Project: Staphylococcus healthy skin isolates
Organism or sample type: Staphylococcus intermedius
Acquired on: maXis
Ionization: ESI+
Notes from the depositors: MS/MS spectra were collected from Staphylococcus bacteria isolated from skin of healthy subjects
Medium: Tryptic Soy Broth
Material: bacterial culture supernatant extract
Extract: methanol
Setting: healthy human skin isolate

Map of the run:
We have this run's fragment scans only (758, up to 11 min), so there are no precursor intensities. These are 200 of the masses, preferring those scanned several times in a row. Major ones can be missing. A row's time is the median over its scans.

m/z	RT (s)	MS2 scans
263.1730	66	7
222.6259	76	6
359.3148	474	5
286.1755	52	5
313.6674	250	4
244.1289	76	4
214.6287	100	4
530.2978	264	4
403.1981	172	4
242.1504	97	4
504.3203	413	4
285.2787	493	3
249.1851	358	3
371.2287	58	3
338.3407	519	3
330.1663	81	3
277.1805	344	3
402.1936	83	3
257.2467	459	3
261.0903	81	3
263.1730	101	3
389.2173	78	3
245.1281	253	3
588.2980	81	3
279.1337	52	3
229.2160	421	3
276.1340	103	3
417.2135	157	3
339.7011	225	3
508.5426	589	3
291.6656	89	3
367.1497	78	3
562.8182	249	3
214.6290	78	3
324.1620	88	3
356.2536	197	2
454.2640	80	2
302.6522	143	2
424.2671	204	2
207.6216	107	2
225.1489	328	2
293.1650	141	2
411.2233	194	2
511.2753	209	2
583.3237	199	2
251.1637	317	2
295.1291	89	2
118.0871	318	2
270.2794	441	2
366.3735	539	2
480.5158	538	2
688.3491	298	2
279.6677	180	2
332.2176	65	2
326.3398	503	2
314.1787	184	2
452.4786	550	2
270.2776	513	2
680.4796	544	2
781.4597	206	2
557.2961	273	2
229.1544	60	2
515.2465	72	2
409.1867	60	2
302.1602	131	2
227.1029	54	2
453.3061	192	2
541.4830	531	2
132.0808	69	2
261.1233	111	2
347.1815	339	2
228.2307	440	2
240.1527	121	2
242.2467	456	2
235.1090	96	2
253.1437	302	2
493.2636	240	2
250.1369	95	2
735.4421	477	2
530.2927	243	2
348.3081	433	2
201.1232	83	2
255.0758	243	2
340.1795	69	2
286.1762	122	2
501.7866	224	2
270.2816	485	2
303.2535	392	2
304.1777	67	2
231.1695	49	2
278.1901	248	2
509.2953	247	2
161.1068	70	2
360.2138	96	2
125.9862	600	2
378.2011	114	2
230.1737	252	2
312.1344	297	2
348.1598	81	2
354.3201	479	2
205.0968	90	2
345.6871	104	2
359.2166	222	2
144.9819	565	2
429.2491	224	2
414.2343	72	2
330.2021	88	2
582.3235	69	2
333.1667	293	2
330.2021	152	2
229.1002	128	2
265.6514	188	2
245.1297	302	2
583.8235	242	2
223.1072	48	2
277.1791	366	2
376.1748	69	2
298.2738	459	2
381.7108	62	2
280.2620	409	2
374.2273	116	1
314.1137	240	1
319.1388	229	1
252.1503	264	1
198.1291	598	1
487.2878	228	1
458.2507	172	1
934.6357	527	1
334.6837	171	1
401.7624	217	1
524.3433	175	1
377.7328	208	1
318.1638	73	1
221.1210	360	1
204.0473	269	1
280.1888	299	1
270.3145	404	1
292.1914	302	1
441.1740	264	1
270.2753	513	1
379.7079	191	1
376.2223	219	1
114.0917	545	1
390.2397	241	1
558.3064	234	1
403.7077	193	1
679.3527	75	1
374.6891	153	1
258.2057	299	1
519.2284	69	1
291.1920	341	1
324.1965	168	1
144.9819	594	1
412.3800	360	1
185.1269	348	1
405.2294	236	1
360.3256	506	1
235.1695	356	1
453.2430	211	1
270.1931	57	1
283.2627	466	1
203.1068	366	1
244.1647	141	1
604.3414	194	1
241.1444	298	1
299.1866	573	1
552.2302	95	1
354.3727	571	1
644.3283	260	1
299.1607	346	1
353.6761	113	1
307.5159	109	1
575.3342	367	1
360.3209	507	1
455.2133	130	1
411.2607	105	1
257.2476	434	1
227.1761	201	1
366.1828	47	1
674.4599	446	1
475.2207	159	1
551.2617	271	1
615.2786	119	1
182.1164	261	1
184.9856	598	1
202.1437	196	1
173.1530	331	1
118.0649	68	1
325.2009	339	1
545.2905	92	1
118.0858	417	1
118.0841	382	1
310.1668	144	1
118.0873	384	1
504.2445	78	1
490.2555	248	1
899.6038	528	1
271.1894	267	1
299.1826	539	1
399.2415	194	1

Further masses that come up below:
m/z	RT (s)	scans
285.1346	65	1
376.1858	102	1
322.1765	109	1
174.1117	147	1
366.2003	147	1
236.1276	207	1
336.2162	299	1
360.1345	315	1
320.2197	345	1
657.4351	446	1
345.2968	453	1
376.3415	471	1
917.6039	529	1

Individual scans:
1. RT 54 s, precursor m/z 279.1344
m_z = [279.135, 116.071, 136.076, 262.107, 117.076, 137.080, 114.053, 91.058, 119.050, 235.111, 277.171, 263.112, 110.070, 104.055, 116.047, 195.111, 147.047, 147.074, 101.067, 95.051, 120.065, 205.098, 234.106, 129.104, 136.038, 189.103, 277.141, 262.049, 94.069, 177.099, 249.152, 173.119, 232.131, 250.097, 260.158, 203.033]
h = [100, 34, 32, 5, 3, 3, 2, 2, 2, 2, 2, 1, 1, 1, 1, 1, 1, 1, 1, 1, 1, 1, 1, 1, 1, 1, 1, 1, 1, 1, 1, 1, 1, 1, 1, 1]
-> Level 3: C14H18N2O4 | [M+H]+ | tyrosyl-proline or isomer | NC(Cc1ccc(O)cc1)C(=O)N1CCCC1C(=O)O. Compound class: Organic acids and derivatives / Carboxylic acids and derivatives.
Peak formulas, by exact mass:
- 114.053 C5H8NO2+
- 116.071 C5H10NO2+
- 119.050 C8H7O+
- 136.076 C8H10NO+
- 262.107 C14H16NO4+ (NH3 lost)
- 279.135 C14H19N2O4+ precursor

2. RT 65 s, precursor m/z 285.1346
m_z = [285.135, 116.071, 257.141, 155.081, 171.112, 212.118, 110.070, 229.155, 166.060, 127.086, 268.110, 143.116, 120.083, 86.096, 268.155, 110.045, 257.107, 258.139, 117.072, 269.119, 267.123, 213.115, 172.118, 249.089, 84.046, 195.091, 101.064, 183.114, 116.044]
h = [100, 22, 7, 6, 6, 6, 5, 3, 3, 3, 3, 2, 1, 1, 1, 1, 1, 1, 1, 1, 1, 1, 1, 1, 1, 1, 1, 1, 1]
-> [M+H]+ of C15H16N4O2; a weak lead is CYCLO(-HIS-PHE), O=C1NC(Cc2cnc[nH]2)C(=O)NC1Cc1ccccc1 or something close to it.
Peak formulas, by exact mass:
- 86.096 C5H12N+
- 110.070 C5H8N3+
- 116.071 C5H10NO2+
- 127.086 C6H11N2O+
- 155.081 C7H11N2O2+
- 166.060 C7H8N3O2+
- 212.118 C13H14N3+ (C2H3NO2 lost)
- 257.141 C14H17N4O+ (CO lost)
- 268.110 C15H14N3O2+ (NH3 lost)
- 285.135 C15H17N4O2+ precursor

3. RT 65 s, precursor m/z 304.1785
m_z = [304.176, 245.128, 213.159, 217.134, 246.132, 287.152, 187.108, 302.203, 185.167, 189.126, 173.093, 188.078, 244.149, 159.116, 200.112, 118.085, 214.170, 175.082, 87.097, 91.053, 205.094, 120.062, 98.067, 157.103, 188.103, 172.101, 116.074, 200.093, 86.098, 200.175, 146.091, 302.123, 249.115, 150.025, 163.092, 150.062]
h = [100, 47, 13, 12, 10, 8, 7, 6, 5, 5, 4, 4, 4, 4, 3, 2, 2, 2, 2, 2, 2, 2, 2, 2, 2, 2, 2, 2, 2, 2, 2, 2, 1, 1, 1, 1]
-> [M+H]+ of C15H21N5O2; a weak lead is N=C(N)NCCCC1NC(=O)C(Cc2ccccc2)NC1=O or something close to it.
Peak formulas, by exact mass:
- 91.053 C7H7+
- 159.116 C12H15+
- 200.112 C7H14N5O2+
- 217.134 C13H17N2O+ (C2H5N3O lost)
- 245.128 C14H17N2O2+ (CH5N3 lost)
- 287.152 C15H19N4O2+ (NH3 lost)
- 304.176 C15H22N5O2+ precursor

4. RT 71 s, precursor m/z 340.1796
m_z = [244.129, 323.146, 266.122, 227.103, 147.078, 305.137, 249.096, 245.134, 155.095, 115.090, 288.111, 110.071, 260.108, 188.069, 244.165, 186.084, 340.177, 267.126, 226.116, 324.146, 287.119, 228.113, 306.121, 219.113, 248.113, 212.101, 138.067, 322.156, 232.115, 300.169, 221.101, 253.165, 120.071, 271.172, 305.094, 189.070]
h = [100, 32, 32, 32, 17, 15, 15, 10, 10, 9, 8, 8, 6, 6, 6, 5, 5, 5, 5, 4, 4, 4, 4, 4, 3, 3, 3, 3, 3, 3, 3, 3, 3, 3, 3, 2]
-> [M+H]+ of C18H21N5O2; a weak lead is Alogliptin, Cn1c(=O)cc(N2CCCC(N)C2)n(Cc2ccccc2C#N)c1=O or something close to it. A better scan would help confirm this.
Structure candidates for C18H21N5O2 [M+H]+, most likely first:
- Alogliptin, Cn1c(=O)cc(N2CCCC(N)C2)n(Cc2ccccc2C#N)c1=O (0.31)
- something else (0.69)
Peak formulas, by exact mass:
- 110.071 C5H8N3+
- 228.113 C13H14N3O+
- 305.137 C18H17N4O+ (H2O + NH3 lost)
- 324.146 C17H18N5O2+ (CH4 lost)
- 340.177 C18H22N5O2+ precursor

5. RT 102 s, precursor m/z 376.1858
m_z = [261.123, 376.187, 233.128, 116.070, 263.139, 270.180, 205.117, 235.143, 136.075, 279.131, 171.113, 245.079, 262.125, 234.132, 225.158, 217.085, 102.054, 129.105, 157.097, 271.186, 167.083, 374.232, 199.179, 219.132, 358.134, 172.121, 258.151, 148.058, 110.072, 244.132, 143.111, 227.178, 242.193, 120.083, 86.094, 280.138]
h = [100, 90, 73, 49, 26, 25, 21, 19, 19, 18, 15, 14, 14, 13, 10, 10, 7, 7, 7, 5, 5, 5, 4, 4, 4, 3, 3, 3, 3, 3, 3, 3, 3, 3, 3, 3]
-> [M+H]+ of C19H25N3O5; a weak lead is Pro-Tyr-Pro, O=C(NC(Cc1ccc(O)cc1)C(=O)N1CCCC1C(=O)O)C1CCCN1 or something close to it.
Peak formulas, by exact mass:
- 102.054 C4H8NO2+
- 116.070 C5H10NO2+
- 136.075 C8H10NO+
- 157.097 C7H13N2O2+
- 167.083 C8H11N2O2+
- 171.113 C8H15N2O2+
- 205.117 C8H17N2O4+
- 217.085 C13H13O3+
- 219.132 C9H19N2O4+
- 225.158 C12H21N2O2+
- 233.128 C13H17N2O2+
- 235.143 C13H19N2O2+
- 245.079 C14H13O4+
- 261.123 C14H17N2O3+
- 263.139 C14H19N2O3+
- 279.131 C14H19N2O4+ (C5H7NO lost)
- 376.187 C19H26N3O5+ precursor

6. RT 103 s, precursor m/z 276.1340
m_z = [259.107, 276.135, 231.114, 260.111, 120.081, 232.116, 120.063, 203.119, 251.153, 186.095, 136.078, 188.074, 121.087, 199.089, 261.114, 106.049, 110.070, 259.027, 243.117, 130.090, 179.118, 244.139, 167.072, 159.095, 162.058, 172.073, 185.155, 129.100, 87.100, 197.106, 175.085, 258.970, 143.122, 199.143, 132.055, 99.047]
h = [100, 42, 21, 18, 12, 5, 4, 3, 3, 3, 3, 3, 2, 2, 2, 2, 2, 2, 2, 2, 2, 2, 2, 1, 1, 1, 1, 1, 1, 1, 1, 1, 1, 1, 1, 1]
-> [M+H]+ of C14H17N3O3; a weak lead is Cyclo(S-Phe-S-Gln), NC(=O)CCC1NC(=O)C(Cc2ccccc2)NC1=O or something close to it. Likely class: Carboxylic acids and derivatives.
Peak formulas, by exact mass:
- 120.081 C8H10N+
- 231.114 C13H15N2O2+ (CH3NO lost)
- 259.107 C14H15N2O3+ (NH3 lost)
- 276.135 C14H18N3O3+ precursor

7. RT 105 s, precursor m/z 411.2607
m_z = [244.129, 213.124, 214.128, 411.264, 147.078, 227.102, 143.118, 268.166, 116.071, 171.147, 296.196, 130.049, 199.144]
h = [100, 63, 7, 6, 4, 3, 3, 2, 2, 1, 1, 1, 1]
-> [M+H]+ of C20H34N4O5; probably CC(C)C(N)C(=O)NC(C(=O)N1CCCC1C(=O)N1CCCC1C(=O)O)C(C)C or a near isomer. Likely class: Polypeptides.
Peak formulas, by exact mass:
- 213.124 C10H17N2O3+
- 244.129 C10H18N3O4+
- 411.264 C20H35N4O5+ precursor

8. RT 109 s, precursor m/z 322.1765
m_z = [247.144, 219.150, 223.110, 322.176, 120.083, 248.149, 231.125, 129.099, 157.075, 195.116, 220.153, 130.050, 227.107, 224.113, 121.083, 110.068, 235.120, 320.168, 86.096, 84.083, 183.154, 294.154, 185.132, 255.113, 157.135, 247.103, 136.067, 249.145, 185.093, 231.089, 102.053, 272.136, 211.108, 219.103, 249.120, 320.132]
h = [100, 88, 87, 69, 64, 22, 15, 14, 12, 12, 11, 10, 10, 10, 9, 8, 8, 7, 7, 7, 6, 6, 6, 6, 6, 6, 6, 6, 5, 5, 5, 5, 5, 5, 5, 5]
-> [M+H]+ of C16H23N3O4; probably Val-Phe-Gly, CC(C)C(N)C(=O)NC(Cc1ccccc1)C(=O)NCC(=O)O or a near isomer. Likely class: Polypeptides.
Peak formulas, by exact mass:
- 86.096 C5H12N+
- 102.053 C4H8NO2+
- 130.050 C5H8NO3+
- 157.075 C10H9N2+
- 185.093 C8H13N2O3+
- 185.132 C14H17+
- 195.116 C15H15+
- 211.108 C10H15N2O3+
- 219.103 C13H15O3+
- 219.150 C13H19N2O+
- 227.107 C15H15O2+
- 247.144 C14H19N2O2+ (C2H5NO2 lost)
- 249.120 C13H17N2O3+ (C3H7NO lost)
- 255.113 C15H15N2O2+
- 272.136 C15H18N3O2+
- 322.176 C16H24N3O4+ precursor

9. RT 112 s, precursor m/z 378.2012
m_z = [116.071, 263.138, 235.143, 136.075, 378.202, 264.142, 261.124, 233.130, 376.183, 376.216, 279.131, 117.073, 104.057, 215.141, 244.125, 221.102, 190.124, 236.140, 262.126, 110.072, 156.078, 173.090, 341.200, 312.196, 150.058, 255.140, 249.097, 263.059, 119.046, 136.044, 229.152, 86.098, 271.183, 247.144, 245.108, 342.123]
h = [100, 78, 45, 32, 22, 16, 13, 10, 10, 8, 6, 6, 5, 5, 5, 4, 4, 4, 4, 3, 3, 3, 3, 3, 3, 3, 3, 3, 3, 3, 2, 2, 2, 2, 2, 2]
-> [M+H]+ of C19H27N3O5; a weak lead is Tyr-Val-Pro, CC(C)C(NC(=O)C(N)Cc1ccc(O)cc1)C(=O)N1CCCC1C(=O)O or something close to it. Likely class: Carboxylic acids and derivatives.
Peak formulas, by exact mass:
- 116.071 C5H10NO2+
- 136.075 C8H10NO+
- 190.124 C12H16NO+
- 235.143 C13H19N2O2+
- 236.140 C12H18N3O2+
- 261.124 C14H17N2O3+
- 263.138 C14H19N2O3+
- 279.131 C14H19N2O4+ (C5H9NO lost)
- 378.202 C19H28N3O5+ precursor

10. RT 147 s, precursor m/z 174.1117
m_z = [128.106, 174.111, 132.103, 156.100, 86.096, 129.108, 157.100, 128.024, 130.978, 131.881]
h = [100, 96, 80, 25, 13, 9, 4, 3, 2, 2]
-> [M+H]+ of N-acetyl-l-leucine (C8H15NO3); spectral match. CC(=O)NC(CC(C)C)C(=O)O Stereochemistry is not determined. (Organic acids and derivatives / Carboxylic acids and derivatives).
Peak formulas, by exact mass:
- 86.096 C5H12N+ (C3H4O3 lost)
- 128.106 C7H14NO+ (CH2O2 lost)
- 132.103 C6H14NO2+ (C2H2O lost)
- 156.100 C8H14NO2+ (H2O lost)
- 174.111 C8H16NO3+ precursor

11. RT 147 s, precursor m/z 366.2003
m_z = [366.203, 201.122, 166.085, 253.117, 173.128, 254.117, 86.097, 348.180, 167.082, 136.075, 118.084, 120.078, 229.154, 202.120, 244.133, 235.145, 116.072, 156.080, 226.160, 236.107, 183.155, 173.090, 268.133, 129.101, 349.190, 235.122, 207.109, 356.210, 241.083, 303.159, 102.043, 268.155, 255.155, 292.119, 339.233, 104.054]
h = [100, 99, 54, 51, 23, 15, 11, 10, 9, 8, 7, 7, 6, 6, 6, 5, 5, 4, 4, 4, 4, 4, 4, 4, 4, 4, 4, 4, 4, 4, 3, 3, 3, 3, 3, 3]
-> [M+H]+ of C18H27N3O5; a weak lead is Leu-Ser-Phe, CC(C)CC(N)C(=O)NC(CO)C(=O)NC(Cc1ccccc1)C(=O)O or something close to it. Likely class: Polypeptides. A better scan would help confirm this.
Structure candidates for C18H27N3O5 [M+H]+, most likely first:
- Leu-Ser-Phe, CC(C)CC(N)C(=O)NC(CO)C(=O)NC(Cc1ccccc1)C(=O)O (0.29)
- Ile-Ser-Phe, CCC(C)C(N)C(=O)NC(CO)C(=O)NC(Cc1ccccc1)C(=O)O (0.09)
- something else (0.62)
Peak formulas, by exact mass:
- 86.097 C5H12N+
- 116.072 C5H10NO2+
- 118.084 C5H12NO2+
- 129.101 C6H13N2O+
- 136.075 C8H10NO+
- 156.080 C11H10N+
- 166.085 C9H12NO2+
- 167.082 C8H11N2O2+
- 173.090 C7H13N2O3+
- 173.128 C8H17N2O2+
- 201.122 C9H17N2O3+
- 226.160 C16H20N+
- 229.154 C11H21N2O3+
- 235.145 C13H19N2O2+
- 236.107 C16H14NO+
- 244.133 C15H18NO2+
- 253.117 C12H17N2O4+
- 268.133 C17H18NO2+
- 366.203 C18H28N3O5+ precursor

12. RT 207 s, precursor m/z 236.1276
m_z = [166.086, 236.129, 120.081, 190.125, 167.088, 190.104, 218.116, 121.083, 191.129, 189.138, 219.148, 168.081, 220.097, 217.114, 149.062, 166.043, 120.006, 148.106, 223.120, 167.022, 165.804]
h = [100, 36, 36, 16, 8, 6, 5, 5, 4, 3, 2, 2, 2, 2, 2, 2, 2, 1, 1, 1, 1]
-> [M+H]+ of C13H17NO3; best candidate, uncertain: Phe-C4:0, CCCC(=O)NC(Cc1ccccc1)C(=O)O. Likely class: Carboxylic acids and derivatives.
Structure candidates for C13H17NO3 [M+H]+, most likely first:
- Phe-C4:0, CCCC(=O)NC(Cc1ccccc1)C(=O)O (0.51)
- 2-(2-methylpropanoylamino)-3-phenylpropanoic acid, CC(C)C(=O)NC(Cc1ccccc1)C(=O)O (0.18)
- something else (0.31)
Peak formulas, by exact mass:
- 120.081 C8H10N+
- 166.086 C9H12NO2+ (C4H6O lost)
- 218.116 C13H16NO2+ (H2O lost)
- 236.129 C13H18NO3+ precursor

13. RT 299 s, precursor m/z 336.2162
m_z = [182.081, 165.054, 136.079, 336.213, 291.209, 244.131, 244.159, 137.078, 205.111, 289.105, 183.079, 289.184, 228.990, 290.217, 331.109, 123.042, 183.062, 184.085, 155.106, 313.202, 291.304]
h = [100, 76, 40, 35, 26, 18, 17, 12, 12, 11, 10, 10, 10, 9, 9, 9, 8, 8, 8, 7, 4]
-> [M+H]+ of C19H29NO4; probably C10:0 N-Acyl Tyrosine, CCCCCCCCCC(=O)NC(Cc1ccc(O)cc1)C(=O)O or a near isomer. Likely class: Carboxylic acids and derivatives.
Structure candidates for C19H29NO4 [M+H]+, most likely first:
- C10:0 N-Acyl Tyrosine, CCCCCCCCCC(=O)NC(Cc1ccc(O)cc1)C(=O)O (0.37)
- something else (0.63)
Peak formulas, by exact mass:
- 123.042 C7H7O2+
- 155.106 C9H15O2+
- 165.054 C9H9O3+
- 182.081 C9H12NO3+
- 183.079 C13H11O+
- 336.213 C19H30NO4+ precursor

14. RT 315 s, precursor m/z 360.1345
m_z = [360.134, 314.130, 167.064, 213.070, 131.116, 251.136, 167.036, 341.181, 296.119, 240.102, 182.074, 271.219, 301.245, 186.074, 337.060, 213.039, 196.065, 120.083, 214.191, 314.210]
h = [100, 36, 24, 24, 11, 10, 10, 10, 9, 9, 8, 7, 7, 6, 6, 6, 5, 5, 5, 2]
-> [M+H]+ of C21H17N3O3; best candidate, uncertain: O=C(NC(Cc1ccccc1)C(=O)O)c1nccc2c1[nH]c1ccccc12. Likely class: Carboxylic acids and derivatives. A better scan would help confirm this.
Structure candidates for C21H17N3O3 [M+H]+, most likely first:
- O=C(NC(Cc1ccccc1)C(=O)O)c1nccc2c1[nH]c1ccccc12 (0.69)
- O=C(NC(Cc1ccccc1)C(=O)O)c1cc2c(cn1)[nH]c1ccccc12 (0.06)
- something else (0.25)
Peak formulas, by exact mass:
- 213.070 C17H9+
- 240.102 C15H14NO2+
- 296.119 C20H14N3+ (CH2O2 + H2O lost)
- 314.130 C20H16N3O+ (CH2O2 lost)
- 360.134 C21H18N3O3+ precursor

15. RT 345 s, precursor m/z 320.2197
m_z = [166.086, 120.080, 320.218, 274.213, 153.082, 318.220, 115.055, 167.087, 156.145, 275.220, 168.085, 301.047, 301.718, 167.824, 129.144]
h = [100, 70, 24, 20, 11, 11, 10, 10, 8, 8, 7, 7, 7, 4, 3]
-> [M+H]+ of C19H29NO3, probably Phe-C10:0, CCCCCCCCCC(=O)NC(Cc1ccccc1)C(=O)O. Likely class: Carboxylic acids and derivatives.
Structure candidates for C19H29NO3 [M+H]+, most likely first:
- Phe-C10:0, CCCCCCCCCC(=O)NC(Cc1ccccc1)C(=O)O (0.74)
- something else (0.26)
Peak formulas, by exact mass:
- 115.055 C9H7+
- 120.080 C8H10N+ phenylalanine immonium
- 166.086 C9H12NO2+
- 274.213 C18H28NO+ (CH2O2 lost)
- 320.218 C19H30NO3+ precursor

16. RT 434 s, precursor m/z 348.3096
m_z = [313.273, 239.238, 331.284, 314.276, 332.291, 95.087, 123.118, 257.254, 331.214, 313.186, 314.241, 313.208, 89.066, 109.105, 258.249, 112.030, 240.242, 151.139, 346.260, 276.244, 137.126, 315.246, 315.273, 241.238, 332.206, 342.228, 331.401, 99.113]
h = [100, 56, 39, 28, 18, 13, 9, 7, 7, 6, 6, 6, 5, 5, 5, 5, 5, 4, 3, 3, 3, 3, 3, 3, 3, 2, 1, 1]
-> Tentatively the lipid MG 16:0 (C19H38O4, [M+NH4]+).
Peak formulas, by exact mass:
- 123.118 C9H15+
- 239.238 C16H31O+
- 313.273 C19H37O3+ (H2O + NH3 lost)
- 331.284 C19H39O4+ (NH3 lost)

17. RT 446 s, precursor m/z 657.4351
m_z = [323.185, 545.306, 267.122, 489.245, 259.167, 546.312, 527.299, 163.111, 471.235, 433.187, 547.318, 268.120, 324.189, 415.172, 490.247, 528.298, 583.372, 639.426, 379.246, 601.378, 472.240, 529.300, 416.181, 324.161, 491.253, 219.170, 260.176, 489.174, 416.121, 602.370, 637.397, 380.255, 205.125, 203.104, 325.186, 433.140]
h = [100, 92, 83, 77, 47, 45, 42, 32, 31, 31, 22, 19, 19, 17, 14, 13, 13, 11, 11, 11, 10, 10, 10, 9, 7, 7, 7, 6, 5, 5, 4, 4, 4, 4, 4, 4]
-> [M+H]+ of C39H60O8; best candidate, uncertain: CC(C)(C)c1cc(CCC(=O)OCC(CO)(CO)COC(=O)CCc2cc(C(C)(C)C)c(O)c(C(C)(C)C)c2)cc(C(C)(C)C)c1O. Likely class: Benzene and substituted derivatives.
Structure candidates for C39H60O8 [M+H]+, most likely first:
- CC(C)(C)c1cc(CCC(=O)OCC(CO)(CO)COC(=O)CCc2cc(C(C)(C)C)c(O)c(C(C)(C)C)c2)cc(C(C)(C)C)c1O (0.58)
- CC(C)(C)c1cc(CCC(=O)OCC(C)(COC(=O)CCc2cc(C(C)(C)C)c(O)c(C(C)(C)C)c2)C(O)O)cc(C(C)(C)C)c1O (0.04)
- something else (0.38)
Peak formulas, by exact mass:
- 163.111 C11H15O+
- 259.167 C17H23O2+
- 267.122 C14H19O5+
- 323.185 C18H27O5+
- 379.246 C22H35O5+
- 415.172 C23H27O7+
- 433.187 C23H29O8+
- 471.235 C27H35O7+
- 489.245 C27H37O8+
- 527.299 C31H43O7+
- 545.306 C31H45O8+
- 601.378 C35H53O8+ (C4H8 lost)
- 639.426 C39H59O7+ (H2O lost)

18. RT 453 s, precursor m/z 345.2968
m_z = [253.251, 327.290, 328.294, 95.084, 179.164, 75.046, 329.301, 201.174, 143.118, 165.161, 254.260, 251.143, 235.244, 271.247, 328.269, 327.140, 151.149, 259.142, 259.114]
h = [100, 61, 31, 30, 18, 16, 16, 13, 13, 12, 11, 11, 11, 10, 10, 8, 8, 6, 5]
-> Tentatively the lipid MG 17:0 (C20H40O4, [M+H]+).
Peak formulas, by exact mass:
- 95.084 C7H11+
- 151.149 C11H19+
- 235.244 C17H31+
- 253.251 C17H33O+ (C3H8O3 lost)
- 327.290 C20H39O3+ (H2O lost)

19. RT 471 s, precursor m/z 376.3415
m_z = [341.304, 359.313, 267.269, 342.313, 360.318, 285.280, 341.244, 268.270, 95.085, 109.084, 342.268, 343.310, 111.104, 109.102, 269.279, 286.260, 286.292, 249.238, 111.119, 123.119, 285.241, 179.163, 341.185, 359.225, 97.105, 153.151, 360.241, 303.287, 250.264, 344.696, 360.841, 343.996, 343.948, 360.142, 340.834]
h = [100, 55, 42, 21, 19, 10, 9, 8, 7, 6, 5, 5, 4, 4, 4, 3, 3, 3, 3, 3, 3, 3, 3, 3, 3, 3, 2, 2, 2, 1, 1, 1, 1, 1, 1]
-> Likely the lipid MG 18:0 (C21H42O4, [M+NH4]+).
Peak formulas, by exact mass:
- 95.085 C7H11+
- 267.269 C18H35O+
- 285.280 C18H37O2+ (C3H9NO2 lost)
- 341.304 C21H41O3+ (H2O + NH3 lost)
- 359.313 C21H43O4+ (NH3 lost)

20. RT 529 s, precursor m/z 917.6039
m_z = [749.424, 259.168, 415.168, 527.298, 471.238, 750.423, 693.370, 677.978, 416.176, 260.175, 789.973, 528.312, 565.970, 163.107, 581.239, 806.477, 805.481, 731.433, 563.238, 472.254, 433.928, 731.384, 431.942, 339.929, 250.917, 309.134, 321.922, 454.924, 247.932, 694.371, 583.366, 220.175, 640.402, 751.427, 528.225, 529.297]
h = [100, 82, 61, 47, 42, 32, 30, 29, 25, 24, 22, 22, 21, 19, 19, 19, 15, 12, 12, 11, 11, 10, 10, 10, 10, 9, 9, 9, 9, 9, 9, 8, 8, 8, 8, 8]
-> [M+H]+ of C56H84O10; best candidate, uncertain: CC(C)(C)c1cc(CCC(=O)OCC(CO)(COC(=O)CCc2cc(C(C)(C)C)c(O)c(C(C)(C)C)c2)COC(=O)CCc2cc(C(C)(C)C)c(O)c(C(C)(C)C)c2)cc(C(C)(C)C)c1O. A better scan would help confirm this.
Structure candidates for C56H84O10 [M+H]+, most likely first:
- CC(C)(C)c1cc(CCC(=O)OCC(CO)(COC(=O)CCc2cc(C(C)(C)C)c(O)c(C(C)(C)C)c2)COC(=O)CCc2cc(C(C)(C)C)c(O)c(C(C)(C)C)c2)cc(C(C)(C)C)c1O (0.64)
- something else (0.36)
Peak formulas, by exact mass:
- 259.168 C17H23O2+
- 309.134 C16H21O6+
- 415.168 C30H23O2+
- 471.238 C27H35O7+
- 527.298 C31H43O7+
- 581.239 C32H37O10+
- 583.366 C35H51O7+
- 693.370 C40H53O10+
- 749.424 C44H61O10+
- 805.481 C48H69O10+

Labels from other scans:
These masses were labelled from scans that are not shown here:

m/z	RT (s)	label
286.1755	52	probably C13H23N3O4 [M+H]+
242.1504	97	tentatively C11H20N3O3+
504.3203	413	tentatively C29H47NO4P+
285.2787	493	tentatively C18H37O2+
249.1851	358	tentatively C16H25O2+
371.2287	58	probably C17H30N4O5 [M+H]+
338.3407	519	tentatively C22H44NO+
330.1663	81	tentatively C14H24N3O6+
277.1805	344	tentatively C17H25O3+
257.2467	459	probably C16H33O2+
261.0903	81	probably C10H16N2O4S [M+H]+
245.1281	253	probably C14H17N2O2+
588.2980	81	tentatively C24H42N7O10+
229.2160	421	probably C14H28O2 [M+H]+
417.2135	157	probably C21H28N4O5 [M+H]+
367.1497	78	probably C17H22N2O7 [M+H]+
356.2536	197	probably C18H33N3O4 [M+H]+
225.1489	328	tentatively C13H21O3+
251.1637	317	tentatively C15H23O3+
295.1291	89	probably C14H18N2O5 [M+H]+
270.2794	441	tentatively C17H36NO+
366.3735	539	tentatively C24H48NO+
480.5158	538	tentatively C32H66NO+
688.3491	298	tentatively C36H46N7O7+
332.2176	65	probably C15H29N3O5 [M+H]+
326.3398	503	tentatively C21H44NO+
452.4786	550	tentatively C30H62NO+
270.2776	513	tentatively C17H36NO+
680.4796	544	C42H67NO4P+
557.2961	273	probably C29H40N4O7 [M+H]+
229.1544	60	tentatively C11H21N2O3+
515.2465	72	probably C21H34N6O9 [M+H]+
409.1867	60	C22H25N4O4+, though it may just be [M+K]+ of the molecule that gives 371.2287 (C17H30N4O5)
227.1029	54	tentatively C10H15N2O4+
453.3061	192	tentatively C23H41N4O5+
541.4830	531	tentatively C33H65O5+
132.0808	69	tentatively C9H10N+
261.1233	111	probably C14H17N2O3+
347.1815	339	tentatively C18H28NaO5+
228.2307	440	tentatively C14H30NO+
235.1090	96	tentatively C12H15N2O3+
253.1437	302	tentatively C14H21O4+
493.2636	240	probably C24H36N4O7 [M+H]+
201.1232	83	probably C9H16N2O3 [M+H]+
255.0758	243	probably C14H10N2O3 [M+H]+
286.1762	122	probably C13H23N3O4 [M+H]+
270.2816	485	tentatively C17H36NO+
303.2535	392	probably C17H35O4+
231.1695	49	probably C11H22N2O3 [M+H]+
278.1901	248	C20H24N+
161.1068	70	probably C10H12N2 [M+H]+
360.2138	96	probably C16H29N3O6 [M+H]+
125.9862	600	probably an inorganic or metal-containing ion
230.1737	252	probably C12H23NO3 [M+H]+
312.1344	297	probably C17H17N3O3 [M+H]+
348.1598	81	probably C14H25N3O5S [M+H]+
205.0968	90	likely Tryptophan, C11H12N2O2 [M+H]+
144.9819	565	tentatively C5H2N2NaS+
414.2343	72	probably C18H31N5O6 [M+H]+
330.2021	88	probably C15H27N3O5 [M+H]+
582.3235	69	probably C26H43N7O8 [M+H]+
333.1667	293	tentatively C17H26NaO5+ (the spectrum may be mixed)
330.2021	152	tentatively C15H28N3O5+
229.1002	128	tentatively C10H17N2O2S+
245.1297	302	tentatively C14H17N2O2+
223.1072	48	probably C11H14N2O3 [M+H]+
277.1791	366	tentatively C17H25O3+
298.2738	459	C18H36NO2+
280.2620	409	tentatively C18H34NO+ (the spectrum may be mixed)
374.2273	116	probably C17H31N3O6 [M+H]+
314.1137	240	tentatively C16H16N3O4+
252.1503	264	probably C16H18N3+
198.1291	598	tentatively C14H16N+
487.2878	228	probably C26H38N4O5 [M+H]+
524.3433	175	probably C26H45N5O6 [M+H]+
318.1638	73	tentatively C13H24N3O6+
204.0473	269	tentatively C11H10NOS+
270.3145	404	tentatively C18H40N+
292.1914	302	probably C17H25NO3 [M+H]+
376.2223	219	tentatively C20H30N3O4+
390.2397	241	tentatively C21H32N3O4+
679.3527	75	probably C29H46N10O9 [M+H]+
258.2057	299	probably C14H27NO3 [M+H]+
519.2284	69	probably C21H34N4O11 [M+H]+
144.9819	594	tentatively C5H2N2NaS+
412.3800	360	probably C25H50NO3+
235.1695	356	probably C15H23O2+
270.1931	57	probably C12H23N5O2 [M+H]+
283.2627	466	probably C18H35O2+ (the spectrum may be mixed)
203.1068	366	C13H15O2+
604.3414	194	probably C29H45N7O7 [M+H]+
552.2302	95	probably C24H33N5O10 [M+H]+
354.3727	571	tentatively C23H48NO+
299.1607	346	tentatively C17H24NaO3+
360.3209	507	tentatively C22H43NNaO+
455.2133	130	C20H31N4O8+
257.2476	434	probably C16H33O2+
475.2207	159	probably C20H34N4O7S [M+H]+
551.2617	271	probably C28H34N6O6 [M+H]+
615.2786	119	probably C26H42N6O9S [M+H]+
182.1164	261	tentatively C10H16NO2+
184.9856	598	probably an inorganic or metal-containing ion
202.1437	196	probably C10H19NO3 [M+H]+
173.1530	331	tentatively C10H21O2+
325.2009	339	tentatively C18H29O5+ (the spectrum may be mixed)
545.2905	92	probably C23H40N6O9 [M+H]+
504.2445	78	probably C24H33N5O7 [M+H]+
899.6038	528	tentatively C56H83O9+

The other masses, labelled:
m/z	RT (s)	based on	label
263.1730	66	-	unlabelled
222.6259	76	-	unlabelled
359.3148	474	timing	probably [M+H]+ of the molecule that gives 376.3415 (likely MG 18:0)
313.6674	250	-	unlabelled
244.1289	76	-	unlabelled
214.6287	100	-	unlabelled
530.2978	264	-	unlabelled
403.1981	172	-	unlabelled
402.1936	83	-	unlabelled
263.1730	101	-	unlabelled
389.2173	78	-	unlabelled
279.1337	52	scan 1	tentatively tyrosyl-proline or an isomer, C14H18N2O4 [M+H]+
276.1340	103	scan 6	tentatively Cyclo(S-Phe-S-Gln) or an isomer, C14H17N3O3 [M+H]+
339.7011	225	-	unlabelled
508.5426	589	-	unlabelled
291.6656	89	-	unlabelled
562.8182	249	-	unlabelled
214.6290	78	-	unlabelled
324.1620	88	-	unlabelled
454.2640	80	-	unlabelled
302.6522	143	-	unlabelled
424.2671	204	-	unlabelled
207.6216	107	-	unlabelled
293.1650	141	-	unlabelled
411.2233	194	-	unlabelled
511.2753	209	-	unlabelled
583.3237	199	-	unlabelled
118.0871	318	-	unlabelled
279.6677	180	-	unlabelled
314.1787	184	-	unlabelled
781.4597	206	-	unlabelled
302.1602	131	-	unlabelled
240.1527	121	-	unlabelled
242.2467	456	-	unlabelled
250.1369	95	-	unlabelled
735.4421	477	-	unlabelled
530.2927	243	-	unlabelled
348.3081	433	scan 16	tentatively MG 16:0, C19H38O4 [M+NH4]+
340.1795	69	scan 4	tentatively Alogliptin or an isomer, C18H21N5O2 [M+H]+
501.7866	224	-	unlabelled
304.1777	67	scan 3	tentatively N=C(N)NCCCC1NC(=O)C(Cc2ccccc2)NC1=O or an isomer, C15H21N5O2 [M+H]+
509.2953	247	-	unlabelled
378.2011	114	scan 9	tentatively Tyr-Val-Pro or an isomer, C19H27N3O5 [M+H]+
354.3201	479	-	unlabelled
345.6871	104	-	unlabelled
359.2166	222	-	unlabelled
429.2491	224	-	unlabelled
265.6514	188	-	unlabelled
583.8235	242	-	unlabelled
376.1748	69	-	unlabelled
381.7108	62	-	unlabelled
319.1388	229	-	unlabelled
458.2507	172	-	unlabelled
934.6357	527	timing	probably [M+NH4]+ of the molecule that gives 917.6039 (C56H84O10), usually a lab contaminant
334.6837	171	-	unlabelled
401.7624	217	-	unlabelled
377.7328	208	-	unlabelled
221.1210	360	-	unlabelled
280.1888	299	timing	probably [M+Na]+ of the molecule that gives 258.2057 (C14H27NO3)
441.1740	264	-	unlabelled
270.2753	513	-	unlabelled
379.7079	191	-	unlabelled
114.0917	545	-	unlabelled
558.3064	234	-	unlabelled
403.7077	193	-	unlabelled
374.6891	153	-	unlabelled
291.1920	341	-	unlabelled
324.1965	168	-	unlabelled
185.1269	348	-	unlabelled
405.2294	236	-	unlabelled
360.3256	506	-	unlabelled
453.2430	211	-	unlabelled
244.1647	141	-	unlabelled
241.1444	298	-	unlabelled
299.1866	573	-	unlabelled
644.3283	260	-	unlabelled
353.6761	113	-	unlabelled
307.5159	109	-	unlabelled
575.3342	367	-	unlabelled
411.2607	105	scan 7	likely CC(C)C(N)C(=O)NC(C(=O)N1CCCC1C(=O)N1CCCC1C(=O)O)C(C)C or an isomer, C20H34N4O5 [M+H]+
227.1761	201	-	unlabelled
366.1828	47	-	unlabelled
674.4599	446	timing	probably [M+NH4]+ of the molecule that gives 657.4351 (C39H60O8), usually a lab contaminant
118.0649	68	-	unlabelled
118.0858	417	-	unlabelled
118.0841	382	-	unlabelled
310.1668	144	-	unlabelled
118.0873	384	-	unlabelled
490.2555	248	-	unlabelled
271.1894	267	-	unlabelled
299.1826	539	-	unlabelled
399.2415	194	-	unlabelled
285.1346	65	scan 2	tentatively CYCLO(-HIS-PHE) or an isomer, C15H16N4O2 [M+H]+
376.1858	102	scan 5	tentatively Pro-Tyr-Pro or an isomer, C19H25N3O5 [M+H]+
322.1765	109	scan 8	likely Val-Phe-Gly or an isomer, C16H23N3O4 [M+H]+
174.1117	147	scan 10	putatively N-acetyl-l-leucine or an isomer, C8H15NO3 [M+H]+
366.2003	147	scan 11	tentatively Leu-Ser-Phe or an isomer, C18H27N3O5 [M+H]+
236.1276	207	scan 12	tentatively Phe-C4:0, C13H17NO3 [M+H]+
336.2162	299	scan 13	likely C10:0 N-Acyl Tyrosine or an isomer, C19H29NO4 [M+H]+
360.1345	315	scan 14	tentatively O=C(NC(Cc1ccccc1)C(=O)O)c1nccc2c1[nH]c1ccccc12, C21H17N3O3 [M+H]+
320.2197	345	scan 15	likely Phe-C10:0, C19H29NO3 [M+H]+
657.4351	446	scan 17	tentatively CC(C)(C)c1cc(CCC(=O)OCC(CO)(CO)COC(=O)CCc2cc(C(C)(C)C)c(O)c(C(C)(C)C)c2)cc(C(C)(C)C)c1O, C39H60O8 [M+H]+, usually a lab contaminant
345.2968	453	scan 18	tentatively MG 17:0, C20H40O4 [M+H]+
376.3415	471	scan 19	likely MG 18:0, C21H42O4 [M+NH4]+
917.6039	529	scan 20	tentatively CC(C)(C)c1cc(CCC(=O)OCC(CO)(COC(=O)CCc2cc(C(C)(C)C)c(O)c(C(C)(C)C)c2)COC(=O)CCc2cc(C(C)(C)C)c(O)c(C(C)(C)C)c2)cc(C(C)(C)C)c1O, C56H84O10 [M+H]+, usually a lab contaminant

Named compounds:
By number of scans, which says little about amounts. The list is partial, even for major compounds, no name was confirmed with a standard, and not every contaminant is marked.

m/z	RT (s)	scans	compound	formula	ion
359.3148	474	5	likely MG 18:0	C21H42O4	probably [M+H]+
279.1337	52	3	tentatively tyrosyl-proline or an isomer	C14H18N2O4	[M+H]+
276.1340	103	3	tentatively Cyclo(S-Phe-S-Gln) or an isomer	C14H17N3O3	[M+H]+
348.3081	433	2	tentatively MG 16:0	C19H38O4	[M+NH4]+
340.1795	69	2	tentatively Alogliptin or an isomer	C18H21N5O2	[M+H]+
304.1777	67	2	tentatively N=C(N)NCCCC1NC(=O)C(Cc2ccccc2)NC1=O or an isomer	C15H21N5O2	[M+H]+
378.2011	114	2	tentatively Tyr-Val-Pro or an isomer	C19H27N3O5	[M+H]+
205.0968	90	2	likely Tryptophan	C11H12N2O2	[M+H]+
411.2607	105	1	likely CC(C)C(N)C(=O)NC(C(=O)N1CCCC1C(=O)N1CCCC1C(=O)O)C(C)C or an isomer	C20H34N4O5	[M+H]+
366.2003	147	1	tentatively Leu-Ser-Phe or an isomer	C18H27N3O5	[M+H]+
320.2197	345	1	likely Phe-C10:0	C19H29NO3	[M+H]+
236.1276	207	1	tentatively Phe-C4:0	C13H17NO3	[M+H]+
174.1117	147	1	putatively N-acetyl-l-leucine or an isomer	C8H15NO3	[M+H]+
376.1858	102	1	tentatively Pro-Tyr-Pro or an isomer	C19H25N3O5	[M+H]+
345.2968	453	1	tentatively MG 17:0	C20H40O4	[M+H]+
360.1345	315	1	tentatively O=C(NC(Cc1ccccc1)C(=O)O)c1nccc2c1[nH]c1ccccc12	C21H17N3O3	[M+H]+
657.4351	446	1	tentatively CC(C)(C)c1cc(CCC(=O)OCC(CO)(CO)COC(=O)CCc2cc(C(C)(C)C)c(O)c(C(C)(C)C)c2)cc(C(C)(C)C)c1O, usually a lab contaminant	C39H60O8	[M+H]+
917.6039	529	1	tentatively CC(C)(C)c1cc(CCC(=O)OCC(CO)(COC(=O)CCc2cc(C(C)(C)C)c(O)c(C(C)(C)C)c2)COC(=O)CCc2cc(C(C)(C)C)c(O)c(C(C)(C)C)c2)cc(C(C)(C)C)c1O, usually a lab contaminant	C56H84O10	[M+H]+
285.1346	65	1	tentatively CYCLO(-HIS-PHE) or an isomer	C15H16N4O2	[M+H]+
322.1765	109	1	likely Val-Phe-Gly or an isomer	C16H23N3O4	[M+H]+
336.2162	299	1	likely C10:0 N-Acyl Tyrosine or an isomer	C19H29NO4	[M+H]+